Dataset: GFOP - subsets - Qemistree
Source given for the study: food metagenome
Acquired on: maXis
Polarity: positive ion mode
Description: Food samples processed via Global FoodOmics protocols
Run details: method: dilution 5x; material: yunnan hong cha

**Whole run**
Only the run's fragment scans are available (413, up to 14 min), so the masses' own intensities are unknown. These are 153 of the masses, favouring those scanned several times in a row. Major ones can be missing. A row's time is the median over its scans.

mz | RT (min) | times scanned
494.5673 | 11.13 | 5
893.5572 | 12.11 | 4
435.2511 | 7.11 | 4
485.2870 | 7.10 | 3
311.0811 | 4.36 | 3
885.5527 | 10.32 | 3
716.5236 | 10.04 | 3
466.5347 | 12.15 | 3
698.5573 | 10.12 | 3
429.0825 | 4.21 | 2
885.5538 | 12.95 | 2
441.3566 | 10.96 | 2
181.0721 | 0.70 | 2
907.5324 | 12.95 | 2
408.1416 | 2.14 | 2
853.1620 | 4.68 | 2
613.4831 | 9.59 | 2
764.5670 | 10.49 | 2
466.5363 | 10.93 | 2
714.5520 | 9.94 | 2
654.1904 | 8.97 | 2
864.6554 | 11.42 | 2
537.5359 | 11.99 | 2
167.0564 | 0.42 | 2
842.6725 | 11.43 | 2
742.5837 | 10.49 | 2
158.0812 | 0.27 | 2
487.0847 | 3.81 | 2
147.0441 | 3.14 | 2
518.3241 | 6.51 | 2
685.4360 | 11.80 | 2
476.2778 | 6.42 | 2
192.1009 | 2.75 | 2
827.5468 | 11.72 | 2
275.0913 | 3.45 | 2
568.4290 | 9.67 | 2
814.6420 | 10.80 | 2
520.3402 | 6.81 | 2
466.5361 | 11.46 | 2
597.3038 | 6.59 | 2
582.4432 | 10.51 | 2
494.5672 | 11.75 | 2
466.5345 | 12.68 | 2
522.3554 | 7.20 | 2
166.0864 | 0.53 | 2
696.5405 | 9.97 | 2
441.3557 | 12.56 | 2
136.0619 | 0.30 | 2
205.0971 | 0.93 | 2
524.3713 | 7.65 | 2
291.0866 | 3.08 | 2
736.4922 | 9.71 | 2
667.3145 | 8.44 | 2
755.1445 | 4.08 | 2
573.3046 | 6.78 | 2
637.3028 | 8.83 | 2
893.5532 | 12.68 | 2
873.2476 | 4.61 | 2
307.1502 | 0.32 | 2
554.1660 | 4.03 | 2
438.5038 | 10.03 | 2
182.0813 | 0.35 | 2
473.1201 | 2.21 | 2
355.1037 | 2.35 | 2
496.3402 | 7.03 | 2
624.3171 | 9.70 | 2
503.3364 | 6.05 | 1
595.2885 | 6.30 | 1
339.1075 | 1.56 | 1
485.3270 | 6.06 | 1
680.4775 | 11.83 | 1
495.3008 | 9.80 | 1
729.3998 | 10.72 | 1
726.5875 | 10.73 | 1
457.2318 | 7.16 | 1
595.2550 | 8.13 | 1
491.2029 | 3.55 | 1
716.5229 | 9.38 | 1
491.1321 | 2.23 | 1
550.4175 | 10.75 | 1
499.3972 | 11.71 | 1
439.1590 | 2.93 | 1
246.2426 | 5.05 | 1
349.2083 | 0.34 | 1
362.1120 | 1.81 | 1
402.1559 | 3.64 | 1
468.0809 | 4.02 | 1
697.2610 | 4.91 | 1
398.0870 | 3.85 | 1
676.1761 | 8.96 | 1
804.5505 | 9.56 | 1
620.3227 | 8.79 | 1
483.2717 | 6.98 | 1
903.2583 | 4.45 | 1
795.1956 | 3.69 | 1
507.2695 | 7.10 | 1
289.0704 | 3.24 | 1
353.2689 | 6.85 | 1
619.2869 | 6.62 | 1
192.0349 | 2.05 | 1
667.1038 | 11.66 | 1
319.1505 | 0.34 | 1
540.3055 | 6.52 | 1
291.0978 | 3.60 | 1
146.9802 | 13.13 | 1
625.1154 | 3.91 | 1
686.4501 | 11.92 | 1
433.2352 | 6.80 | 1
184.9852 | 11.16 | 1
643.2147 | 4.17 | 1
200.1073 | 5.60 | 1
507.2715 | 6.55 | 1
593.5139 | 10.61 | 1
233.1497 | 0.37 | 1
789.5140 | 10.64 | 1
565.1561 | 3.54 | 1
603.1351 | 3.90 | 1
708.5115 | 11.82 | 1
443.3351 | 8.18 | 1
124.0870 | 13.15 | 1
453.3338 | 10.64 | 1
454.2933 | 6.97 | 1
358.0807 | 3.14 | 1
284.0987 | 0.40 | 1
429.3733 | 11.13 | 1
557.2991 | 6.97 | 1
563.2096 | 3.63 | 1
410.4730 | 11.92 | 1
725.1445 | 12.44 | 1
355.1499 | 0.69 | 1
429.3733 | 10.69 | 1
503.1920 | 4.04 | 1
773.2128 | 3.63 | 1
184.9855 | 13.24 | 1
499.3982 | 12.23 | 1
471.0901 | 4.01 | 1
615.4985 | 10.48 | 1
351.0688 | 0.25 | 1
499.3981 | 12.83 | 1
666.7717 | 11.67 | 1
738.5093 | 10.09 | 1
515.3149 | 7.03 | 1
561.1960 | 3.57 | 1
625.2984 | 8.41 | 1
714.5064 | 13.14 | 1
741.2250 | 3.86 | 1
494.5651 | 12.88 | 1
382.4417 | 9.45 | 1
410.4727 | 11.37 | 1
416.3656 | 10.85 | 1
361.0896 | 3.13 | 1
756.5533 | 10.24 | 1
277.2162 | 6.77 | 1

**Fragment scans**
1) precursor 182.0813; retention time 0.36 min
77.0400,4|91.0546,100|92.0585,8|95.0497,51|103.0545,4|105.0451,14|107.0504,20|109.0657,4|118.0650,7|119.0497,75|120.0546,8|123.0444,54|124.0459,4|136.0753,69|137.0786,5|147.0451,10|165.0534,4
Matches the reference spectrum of Tyrosine. Formula C9H11NO3, ion [M+H]+, structure NC(Cc1ccc(O)cc1)C(=O)O.

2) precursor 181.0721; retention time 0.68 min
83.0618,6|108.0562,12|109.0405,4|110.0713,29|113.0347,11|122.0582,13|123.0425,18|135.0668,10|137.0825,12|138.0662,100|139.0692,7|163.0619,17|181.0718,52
Theobromine, C7H8N4O2, [M+H]+, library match (level 2). SMILES Cn1cnc2c1c(=O)[nH]c(=O)n2C

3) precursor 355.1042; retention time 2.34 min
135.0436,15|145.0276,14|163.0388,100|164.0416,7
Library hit: Chlorogenic Acid; C16H18O9; [M+H]+; O=C(C=Cc1ccc(O)c(O)c1)OC1CC(O)(C(=O)O)CC(O)C1O. Ambiguous: Cryptochlorogenic acid (O=C(C=Cc1ccc(O)c(O)c1)OC1C(O)CC(O)(C(=O)O)CC1O) fits too.

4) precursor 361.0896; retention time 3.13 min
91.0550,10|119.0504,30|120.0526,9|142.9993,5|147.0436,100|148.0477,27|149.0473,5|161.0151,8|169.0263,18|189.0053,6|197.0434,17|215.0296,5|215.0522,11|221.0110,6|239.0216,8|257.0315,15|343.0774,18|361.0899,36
Tentatively O=C(C=Cc1ccc(O)cc1)OC1CC(O)(C(=O)O)CC(O)C1O or a related isomer (C16H18O8, [M+Na]+). Likely class: Organooxygen compounds. A better scan would help confirm this.
Ranked candidates for C16H18O8 [M+Na]+: O=C(C=Cc1ccc(O)cc1)OC1CC(O)(C(=O)O)CC(O)C1O, p=36%; 4-P-Coumaroylquinic acid, O=C(C=Cc1ccc(O)cc1)OC1C(O)CC(O)(C(=O)O)CC1O, p=10%; O=C(C=Cc1ccc(O)cc1)OC(=O)C1(O)CC(O)C(O)C(O)C1, p=3%; not listed, p=51%

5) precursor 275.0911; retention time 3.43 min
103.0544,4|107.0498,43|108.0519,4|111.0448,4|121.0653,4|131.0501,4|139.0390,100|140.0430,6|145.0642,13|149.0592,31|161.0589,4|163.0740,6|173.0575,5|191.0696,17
[M+H]+, C15H14O5, Oc1ccc(C2Oc3cc(O)cc(O)c3CC2O)cc1, Afzelechin [level 2]

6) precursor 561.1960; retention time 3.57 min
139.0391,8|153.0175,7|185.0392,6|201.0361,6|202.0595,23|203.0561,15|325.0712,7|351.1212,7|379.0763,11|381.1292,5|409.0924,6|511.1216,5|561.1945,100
Tentatively COc1cc(C(OC2OC(CO)C(O)C(O)C2O)C(CO)Oc2ccc(C=CCO)cc2OC)ccc1O or a related isomer (C26H34O12, [M+Na]+). Likely class: Organooxygen compounds.
Ranked candidates for C26H34O12 [M+Na]+: COc1cc(C(OC2OC(CO)C(O)C(O)C2O)C(CO)Oc2ccc(C=CCO)cc2OC)ccc1O, p=22%; COc1ccc(C(OC2OC(CO)C(O)C(O)C2O)C(CO)Oc2ccc(C=CCO)cc2OC)cc1O, p=10%; Citrusin A, COc1cc(C=CCO)ccc1OC(CO)C(O)c1ccc(OC2OC(CO)C(O)C(O)C2O)c(OC)c1, p=6%; COc1cc(C(O)C(COC2OC(CO)C(O)C(O)C2O)Oc2ccc(C=CCO)cc2OC)ccc1O, p=5%; not listed, p=57%

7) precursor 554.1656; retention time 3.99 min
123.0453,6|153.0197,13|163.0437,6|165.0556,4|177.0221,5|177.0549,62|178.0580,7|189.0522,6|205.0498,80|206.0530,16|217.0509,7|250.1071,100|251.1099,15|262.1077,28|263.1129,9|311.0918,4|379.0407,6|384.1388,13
[M+H]+ of Purines I-IV gallate (C28H27NO11); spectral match. CCN1C(=O)CCC1c1c(O)cc(O)c2c1OC(c1ccc(O)c(O)c1)C(OC(=O)c1cc(O)c(O)c(O)c1)C2

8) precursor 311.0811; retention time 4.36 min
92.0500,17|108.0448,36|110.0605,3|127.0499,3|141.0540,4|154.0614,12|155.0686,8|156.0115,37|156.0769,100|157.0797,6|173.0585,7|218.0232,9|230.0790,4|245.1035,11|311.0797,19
Fragments: 156.0769 C6H10N3O2+, 156.0115 C6H6NO2S+. [M+H]+ of C12H14N4O4S, probably Sulfadimethoxine, COc1cc(NS(=O)(=O)c2ccc(N)cc2)nc(OC)n1. Likely class: Benzene and substituted derivatives.
Ranked candidates for C12H14N4O4S [M+H]+: Sulfadimethoxine, COc1cc(NS(=O)(=O)c2ccc(N)cc2)nc(OC)n1, p=79%; sulphamoprine, COc1cc(OC)nc(NS(=O)(=O)c2ccc(N)cc2)n1, p=9%; Sulfadoxine, COc1ncnc(NS(=O)(=O)c2ccc(N)cc2)c1OC, p=5%; not listed, p=7%

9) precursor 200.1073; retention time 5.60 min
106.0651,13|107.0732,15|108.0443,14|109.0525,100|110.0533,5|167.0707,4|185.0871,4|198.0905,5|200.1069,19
Assigned product ions: 108.0443 C6H6NO+, 106.0651 C7H8N+. Tentatively 3-(4-methylanilino)phenol, Cc1ccc(Nc2cccc(O)c2)cc1 or a related isomer (C13H13NO, [M+H]+).

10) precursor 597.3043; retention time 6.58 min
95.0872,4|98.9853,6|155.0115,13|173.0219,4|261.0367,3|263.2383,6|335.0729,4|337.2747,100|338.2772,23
Tentatively the lipid LPI 18:2 (C27H49O12P, [M+H]+).

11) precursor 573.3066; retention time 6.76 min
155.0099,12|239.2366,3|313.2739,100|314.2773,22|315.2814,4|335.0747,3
Fragment formulas: 313.2739 C19H37O3+, 155.0099 C3H8O5P+. Likely the lipid LPI 16:0 (C25H49O12P, [M+H]+).

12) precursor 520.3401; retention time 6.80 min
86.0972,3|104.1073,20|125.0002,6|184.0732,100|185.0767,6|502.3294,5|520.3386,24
Peaks explained: 502.3294 C26H49NO6P+, 184.0732 C5H15NO4P+, 125.0002 C2H6O4P+, 104.1073 C5H14NO+. Lipid: LPC 18:2 (C26H50NO7P, [M+H]+). The chain is known only by its carbons and double bonds.

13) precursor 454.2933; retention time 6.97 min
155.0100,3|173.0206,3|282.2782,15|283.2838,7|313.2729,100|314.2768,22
Fragments: 313.2729 C19H37O3+, 282.2782 C18H36NO+. lysophosphatidylethanolamine; LPE 16:0; C21H44NO7P; [M+H]+. The spectrum gives chain length, not branching or attachment site.

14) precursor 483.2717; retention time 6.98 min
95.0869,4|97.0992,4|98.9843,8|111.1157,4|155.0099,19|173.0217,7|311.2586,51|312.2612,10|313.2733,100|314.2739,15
Assigned product ions: 313.2733 C19H37O3+, 311.2586 C19H35O3+, 155.0099 C3H8O5P+, 98.9843 H4O4P+. Tentatively the lipid LPG 16:1 (C22H43O9P, [M+H]+).

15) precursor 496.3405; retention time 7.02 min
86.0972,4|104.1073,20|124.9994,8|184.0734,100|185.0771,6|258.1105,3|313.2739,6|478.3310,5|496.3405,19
Assigned product ions: 184.0734 C5H15NO4P+, 104.1073 C5H14NO+. Lipid: LPC 16:0 (C24H50NO7P, [M+H]+). The spectrum gives chain length, not branching or attachment site.

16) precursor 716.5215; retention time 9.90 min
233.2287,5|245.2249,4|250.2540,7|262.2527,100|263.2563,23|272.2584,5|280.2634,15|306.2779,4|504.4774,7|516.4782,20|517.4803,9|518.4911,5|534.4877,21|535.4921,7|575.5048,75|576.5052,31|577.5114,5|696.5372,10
Level 3: PE 34:2 | C39H74NO8P | [M+H]+. Only the total of carbons and double bonds is known.

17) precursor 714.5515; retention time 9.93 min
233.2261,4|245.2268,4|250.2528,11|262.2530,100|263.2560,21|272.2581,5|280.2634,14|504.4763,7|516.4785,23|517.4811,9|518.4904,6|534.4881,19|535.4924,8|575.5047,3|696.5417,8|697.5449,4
Fragments: 534.4881 C34H64NO3+, 516.4785 C34H62NO2+, 262.2530 C18H32N+. Tentatively the lipid HexCer 34:2;O3 (C40H75NO9, [M+H]+).

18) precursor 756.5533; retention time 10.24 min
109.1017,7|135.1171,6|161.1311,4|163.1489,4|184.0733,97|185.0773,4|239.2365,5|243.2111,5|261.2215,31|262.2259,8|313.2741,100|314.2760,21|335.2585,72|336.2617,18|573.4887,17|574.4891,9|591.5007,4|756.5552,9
Lipid: PC 34:3 (C42H78NO8P, [M+H]+).

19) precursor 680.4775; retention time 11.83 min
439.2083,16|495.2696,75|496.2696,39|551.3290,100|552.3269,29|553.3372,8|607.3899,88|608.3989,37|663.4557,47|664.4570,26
Fragments: 663.4557 C42H64O4P+, 607.3899 C38H56O4P+, 551.3290 C34H48O4P+. [M+NH4]+ of C42H63O4P, probably Tris(2,4-di-tert-butylphenyl)phosphate, CC(C)(C)c1ccc(OP(=O)(Oc2ccc(C(C)(C)C)cc2C(C)(C)C)Oc2ccc(C(C)(C)C)cc2C(C)(C)C)c(C(C)(C)C)c1. Likely class: Organic phosphoric acids and derivatives.
Ranked candidates for C42H63O4P [M+NH4]+: Tris(2,4-di-tert-butylphenyl)phosphate, CC(C)(C)c1ccc(OP(=O)(Oc2ccc(C(C)(C)C)cc2C(C)(C)C)Oc2ccc(C(C)(C)C)cc2C(C)(C)C)c(C(C)(C)C)c1, p=80%; not listed, p=20%

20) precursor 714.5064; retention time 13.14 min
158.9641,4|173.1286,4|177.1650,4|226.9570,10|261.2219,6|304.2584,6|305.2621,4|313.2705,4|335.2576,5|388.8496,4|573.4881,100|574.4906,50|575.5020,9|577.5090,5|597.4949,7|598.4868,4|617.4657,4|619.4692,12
Fragments: 619.4692 C34H68O7P+, 575.5020 C37H67O4+, 573.4881 C37H65O4+, 335.2576 C21H35O3+, 261.2219 C18H29O+. [M+H]+ of PE 34:3, C39H72NO8P (rule-based lipid annotation).

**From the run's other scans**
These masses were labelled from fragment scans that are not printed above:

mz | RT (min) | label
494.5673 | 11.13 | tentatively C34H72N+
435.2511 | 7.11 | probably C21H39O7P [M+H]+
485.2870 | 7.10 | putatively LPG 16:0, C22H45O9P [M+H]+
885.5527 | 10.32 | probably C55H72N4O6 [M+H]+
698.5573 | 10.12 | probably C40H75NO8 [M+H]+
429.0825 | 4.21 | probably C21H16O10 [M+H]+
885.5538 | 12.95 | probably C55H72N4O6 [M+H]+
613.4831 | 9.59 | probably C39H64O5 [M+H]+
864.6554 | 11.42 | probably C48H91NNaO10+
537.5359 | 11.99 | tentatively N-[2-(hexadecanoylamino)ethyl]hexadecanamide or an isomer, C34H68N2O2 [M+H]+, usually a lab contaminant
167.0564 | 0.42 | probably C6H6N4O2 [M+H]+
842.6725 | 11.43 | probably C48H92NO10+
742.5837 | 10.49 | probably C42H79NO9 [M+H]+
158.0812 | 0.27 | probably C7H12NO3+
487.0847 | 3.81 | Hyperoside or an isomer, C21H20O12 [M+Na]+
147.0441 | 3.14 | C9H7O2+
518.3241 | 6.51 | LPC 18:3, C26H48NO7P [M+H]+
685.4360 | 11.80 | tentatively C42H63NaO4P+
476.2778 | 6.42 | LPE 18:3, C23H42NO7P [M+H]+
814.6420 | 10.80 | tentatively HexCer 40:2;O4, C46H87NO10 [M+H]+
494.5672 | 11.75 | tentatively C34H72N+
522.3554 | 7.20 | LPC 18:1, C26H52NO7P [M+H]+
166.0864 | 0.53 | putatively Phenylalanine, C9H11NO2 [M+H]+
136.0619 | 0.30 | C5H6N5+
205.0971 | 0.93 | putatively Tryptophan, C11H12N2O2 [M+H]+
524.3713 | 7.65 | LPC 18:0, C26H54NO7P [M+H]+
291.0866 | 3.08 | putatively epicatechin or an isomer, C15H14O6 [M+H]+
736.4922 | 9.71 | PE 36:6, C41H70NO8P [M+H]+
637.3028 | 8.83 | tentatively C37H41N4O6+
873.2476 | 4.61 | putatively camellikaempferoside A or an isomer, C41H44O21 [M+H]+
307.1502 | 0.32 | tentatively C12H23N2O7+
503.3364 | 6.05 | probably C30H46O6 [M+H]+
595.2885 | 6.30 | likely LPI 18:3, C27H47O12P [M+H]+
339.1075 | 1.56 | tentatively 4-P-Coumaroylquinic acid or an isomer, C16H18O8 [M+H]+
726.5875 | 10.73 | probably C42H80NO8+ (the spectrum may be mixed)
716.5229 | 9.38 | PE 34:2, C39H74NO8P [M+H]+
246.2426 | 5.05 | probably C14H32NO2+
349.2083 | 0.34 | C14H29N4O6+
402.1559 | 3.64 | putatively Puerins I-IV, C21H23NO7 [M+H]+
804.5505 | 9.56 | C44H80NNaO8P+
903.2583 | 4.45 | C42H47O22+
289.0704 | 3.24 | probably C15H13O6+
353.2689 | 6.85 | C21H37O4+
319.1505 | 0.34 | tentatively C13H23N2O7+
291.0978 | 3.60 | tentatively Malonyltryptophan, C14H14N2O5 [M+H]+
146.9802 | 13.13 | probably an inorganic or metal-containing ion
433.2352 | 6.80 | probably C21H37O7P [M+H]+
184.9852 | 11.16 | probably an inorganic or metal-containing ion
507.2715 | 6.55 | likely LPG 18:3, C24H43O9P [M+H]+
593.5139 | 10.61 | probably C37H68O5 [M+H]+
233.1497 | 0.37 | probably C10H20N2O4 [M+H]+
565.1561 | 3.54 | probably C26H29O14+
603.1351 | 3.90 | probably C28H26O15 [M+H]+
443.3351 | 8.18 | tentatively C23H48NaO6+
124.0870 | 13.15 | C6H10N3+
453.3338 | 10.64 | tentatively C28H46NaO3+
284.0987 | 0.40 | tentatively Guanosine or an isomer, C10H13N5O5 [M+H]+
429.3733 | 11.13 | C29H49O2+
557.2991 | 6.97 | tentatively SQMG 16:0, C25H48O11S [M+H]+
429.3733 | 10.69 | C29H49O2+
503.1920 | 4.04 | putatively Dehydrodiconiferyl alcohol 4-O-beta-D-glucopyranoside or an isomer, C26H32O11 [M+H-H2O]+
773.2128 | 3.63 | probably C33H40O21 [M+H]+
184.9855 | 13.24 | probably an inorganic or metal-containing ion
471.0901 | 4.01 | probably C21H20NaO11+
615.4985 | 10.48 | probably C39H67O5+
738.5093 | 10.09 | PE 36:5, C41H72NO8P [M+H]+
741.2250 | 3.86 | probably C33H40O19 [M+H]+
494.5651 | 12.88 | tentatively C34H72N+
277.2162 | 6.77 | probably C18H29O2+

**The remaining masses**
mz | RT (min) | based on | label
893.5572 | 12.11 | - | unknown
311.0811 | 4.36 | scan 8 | likely Sulfadimethoxine, C12H14N4O4S [M+H]+, often an added standard
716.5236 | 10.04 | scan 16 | PE 34:2, C39H74NO8P [M+H]+
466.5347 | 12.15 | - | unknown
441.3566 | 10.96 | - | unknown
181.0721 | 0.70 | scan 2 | putatively Theobromine, C7H8N4O2 [M+H]+
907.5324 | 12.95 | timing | probably [M+Na]+ of the molecule that gives 885.5538 (C55H72N4O6)
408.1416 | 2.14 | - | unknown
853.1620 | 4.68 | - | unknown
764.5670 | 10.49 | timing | probably [M+Na]+ of the molecule that gives 742.5837 (C42H79NO9)
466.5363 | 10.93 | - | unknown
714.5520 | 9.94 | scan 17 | tentatively HexCer 34:2;O3, C40H75NO9 [M+H]+
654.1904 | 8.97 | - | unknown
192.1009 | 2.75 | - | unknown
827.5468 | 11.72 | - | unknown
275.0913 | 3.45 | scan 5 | putatively Afzelechin, C15H14O5 [M+H]+
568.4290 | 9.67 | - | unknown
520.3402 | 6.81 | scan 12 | LPC 18:2, C26H50NO7P [M+H]+
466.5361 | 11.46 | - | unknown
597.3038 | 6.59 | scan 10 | tentatively LPI 18:2, C27H49O12P [M+H]+
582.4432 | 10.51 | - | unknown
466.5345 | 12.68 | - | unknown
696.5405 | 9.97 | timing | probably [M+H-H2O]+ of the molecule that gives 714.5520 (tentatively HexCer 34:2;O3)
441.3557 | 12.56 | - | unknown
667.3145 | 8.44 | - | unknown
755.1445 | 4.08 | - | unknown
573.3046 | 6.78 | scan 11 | likely LPI 16:0, C25H49O12P [M+H]+
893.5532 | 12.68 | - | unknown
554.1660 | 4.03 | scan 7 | putatively Purines I-IV gallate, C28H27NO11 [M+H]+
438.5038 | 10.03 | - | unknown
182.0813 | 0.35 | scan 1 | putatively Tyrosine, C9H11NO3 [M+H]+
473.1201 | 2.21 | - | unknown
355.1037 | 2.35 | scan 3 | putatively Chlorogenic Acid or an isomer, C16H18O9 [M+H]+
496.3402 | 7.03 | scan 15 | LPC 16:0, C24H50NO7P [M+H]+
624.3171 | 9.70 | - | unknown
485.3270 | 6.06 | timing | probably [M+H-H2O]+ of the molecule that gives 503.3364 (C30H46O6)
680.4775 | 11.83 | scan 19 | likely Tris(2,4-di-tert-butylphenyl)phosphate, C42H63O4P [M+NH4]+, usually a lab contaminant
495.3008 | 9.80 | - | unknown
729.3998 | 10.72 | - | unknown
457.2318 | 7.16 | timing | probably [M+Na]+ of the molecule that gives 435.2511 (C21H39O7P)
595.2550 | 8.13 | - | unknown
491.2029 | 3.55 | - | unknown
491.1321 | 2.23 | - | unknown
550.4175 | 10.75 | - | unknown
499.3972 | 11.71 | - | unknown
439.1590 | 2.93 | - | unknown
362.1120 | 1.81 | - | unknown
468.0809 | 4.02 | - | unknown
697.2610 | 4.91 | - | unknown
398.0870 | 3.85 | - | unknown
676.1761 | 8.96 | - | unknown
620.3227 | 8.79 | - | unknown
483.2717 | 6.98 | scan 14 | tentatively LPG 16:1, C22H43O9P [M+H]+
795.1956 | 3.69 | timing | probably [M+Na]+ of the molecule that gives 773.2128 (C33H40O21)
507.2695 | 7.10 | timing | probably [M+Na]+ of the molecule that gives 485.2870 (putatively LPG 16:0)
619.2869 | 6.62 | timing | probably [M+Na]+ of the molecule that gives 597.3038 (tentatively LPI 18:2)
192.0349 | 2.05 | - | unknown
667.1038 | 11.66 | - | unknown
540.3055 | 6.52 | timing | probably [M+Na]+ of the molecule that gives 518.3241 (LPC 18:3)
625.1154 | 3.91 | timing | probably [M+Na]+ of the molecule that gives 603.1351 (C28H26O15)
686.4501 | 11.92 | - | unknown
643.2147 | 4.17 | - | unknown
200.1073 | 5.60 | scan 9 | tentatively 3-(4-methylanilino)phenol or an isomer, C13H13NO [M+H]+
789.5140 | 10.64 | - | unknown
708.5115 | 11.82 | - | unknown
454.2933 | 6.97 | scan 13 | LPE 16:0, C21H44NO7P [M+H]+
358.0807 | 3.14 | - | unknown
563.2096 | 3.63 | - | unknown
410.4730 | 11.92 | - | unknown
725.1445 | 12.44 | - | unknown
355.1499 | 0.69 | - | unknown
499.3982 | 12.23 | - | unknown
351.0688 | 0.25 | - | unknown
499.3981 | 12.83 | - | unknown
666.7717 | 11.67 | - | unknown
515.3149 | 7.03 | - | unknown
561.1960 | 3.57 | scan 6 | tentatively COc1cc(C(OC2OC(CO)C(O)C(O)C2O)C(CO)Oc2ccc(C=CCO)cc2OC)ccc1O or an isomer, C26H34O12 [M+Na]+
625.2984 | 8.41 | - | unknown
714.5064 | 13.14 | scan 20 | PE 34:3, C39H72NO8P [M+H]+
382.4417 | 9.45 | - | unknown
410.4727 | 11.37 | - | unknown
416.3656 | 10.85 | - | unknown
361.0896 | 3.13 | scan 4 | tentatively O=C(C=Cc1ccc(O)cc1)OC1CC(O)(C(=O)O)CC(O)C1O or an isomer, C16H18O8 [M+Na]+
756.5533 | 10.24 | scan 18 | PC 34:3, C42H78NO8P [M+H]+

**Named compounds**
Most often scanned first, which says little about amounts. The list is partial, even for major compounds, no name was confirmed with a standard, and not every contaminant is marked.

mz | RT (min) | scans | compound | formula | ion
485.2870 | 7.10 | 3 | putatively LPG 16:0 | C22H45O9P | [M+H]+
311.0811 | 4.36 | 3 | likely Sulfadimethoxine, often an added standard | C12H14N4O4S | [M+H]+
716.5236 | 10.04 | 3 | PE 34:2 | C39H74NO8P | [M+H]+
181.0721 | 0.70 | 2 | putatively Theobromine | C7H8N4O2 | [M+H]+
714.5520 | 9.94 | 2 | tentatively HexCer 34:2;O3 | C40H75NO9 | [M+H]+
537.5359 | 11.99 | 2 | tentatively N-[2-(hexadecanoylamino)ethyl]hexadecanamide or an isomer, usually a lab contaminant | C34H68N2O2 | [M+H]+
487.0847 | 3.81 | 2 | Hyperoside or an isomer | C21H20O12 | [M+Na]+
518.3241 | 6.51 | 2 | LPC 18:3 | C26H48NO7P | [M+H]+
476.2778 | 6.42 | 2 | LPE 18:3 | C23H42NO7P | [M+H]+
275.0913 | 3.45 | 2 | putatively Afzelechin | C15H14O5 | [M+H]+
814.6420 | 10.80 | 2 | tentatively HexCer 40:2;O4 | C46H87NO10 | [M+H]+
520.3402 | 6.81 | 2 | LPC 18:2 | C26H50NO7P | [M+H]+
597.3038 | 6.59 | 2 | tentatively LPI 18:2 | C27H49O12P | [M+H]+
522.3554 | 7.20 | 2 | LPC 18:1 | C26H52NO7P | [M+H]+
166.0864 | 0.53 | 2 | putatively Phenylalanine | C9H11NO2 | [M+H]+
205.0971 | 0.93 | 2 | putatively Tryptophan | C11H12N2O2 | [M+H]+
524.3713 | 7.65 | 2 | LPC 18:0 | C26H54NO7P | [M+H]+
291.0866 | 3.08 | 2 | putatively epicatechin or an isomer | C15H14O6 | [M+H]+
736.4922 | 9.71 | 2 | PE 36:6 | C41H70NO8P | [M+H]+
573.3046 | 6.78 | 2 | likely LPI 16:0 | C25H49O12P | [M+H]+
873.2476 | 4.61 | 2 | putatively camellikaempferoside A or an isomer | C41H44O21 | [M+H]+
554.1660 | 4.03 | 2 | putatively Purines I-IV gallate | C28H27NO11 | [M+H]+
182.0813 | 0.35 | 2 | putatively Tyrosine | C9H11NO3 | [M+H]+
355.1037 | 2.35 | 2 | putatively Chlorogenic Acid or an isomer | C16H18O9 | [M+H]+
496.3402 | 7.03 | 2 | LPC 16:0 | C24H50NO7P | [M+H]+
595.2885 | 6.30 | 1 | likely LPI 18:3 | C27H47O12P | [M+H]+
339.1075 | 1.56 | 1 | tentatively 4-P-Coumaroylquinic acid or an isomer | C16H18O8 | [M+H]+
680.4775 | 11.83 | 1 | likely Tris(2,4-di-tert-butylphenyl)phosphate, usually a lab contaminant | C42H63O4P | [M+NH4]+
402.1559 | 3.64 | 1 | putatively Puerins I-IV | C21H23NO7 | [M+H]+
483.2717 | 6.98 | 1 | tentatively LPG 16:1 | C22H43O9P | [M+H]+
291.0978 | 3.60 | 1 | tentatively Malonyltryptophan | C14H14N2O5 | [M+H]+
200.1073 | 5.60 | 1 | tentatively 3-(4-methylanilino)phenol or an isomer | C13H13NO | [M+H]+
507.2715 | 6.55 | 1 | likely LPG 18:3 | C24H43O9P | [M+H]+
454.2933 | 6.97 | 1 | LPE 16:0 | C21H44NO7P | [M+H]+
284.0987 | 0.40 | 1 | tentatively Guanosine or an isomer | C10H13N5O5 | [M+H]+
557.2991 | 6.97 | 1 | tentatively SQMG 16:0 | C25H48O11S | [M+H]+
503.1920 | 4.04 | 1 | putatively Dehydrodiconiferyl alcohol 4-O-beta-D-glucopyranoside or an isomer | C26H32O11 | [M+H-H2O]+
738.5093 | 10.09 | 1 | PE 36:5 | C41H72NO8P | [M+H]+
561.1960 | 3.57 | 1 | tentatively COc1cc(C(OC2OC(CO)C(O)C(O)C2O)C(CO)Oc2ccc(C=CCO)cc2OC)ccc1O or an isomer | C26H34O12 | [M+Na]+
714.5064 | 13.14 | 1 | PE 34:3 | C39H72NO8P | [M+H]+
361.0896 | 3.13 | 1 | tentatively O=C(C=Cc1ccc(O)cc1)OC1CC(O)(C(=O)O)CC(O)C1O or an isomer | C16H18O8 | [M+Na]+
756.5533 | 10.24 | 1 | PC 34:3 | C42H78NO8P | [M+H]+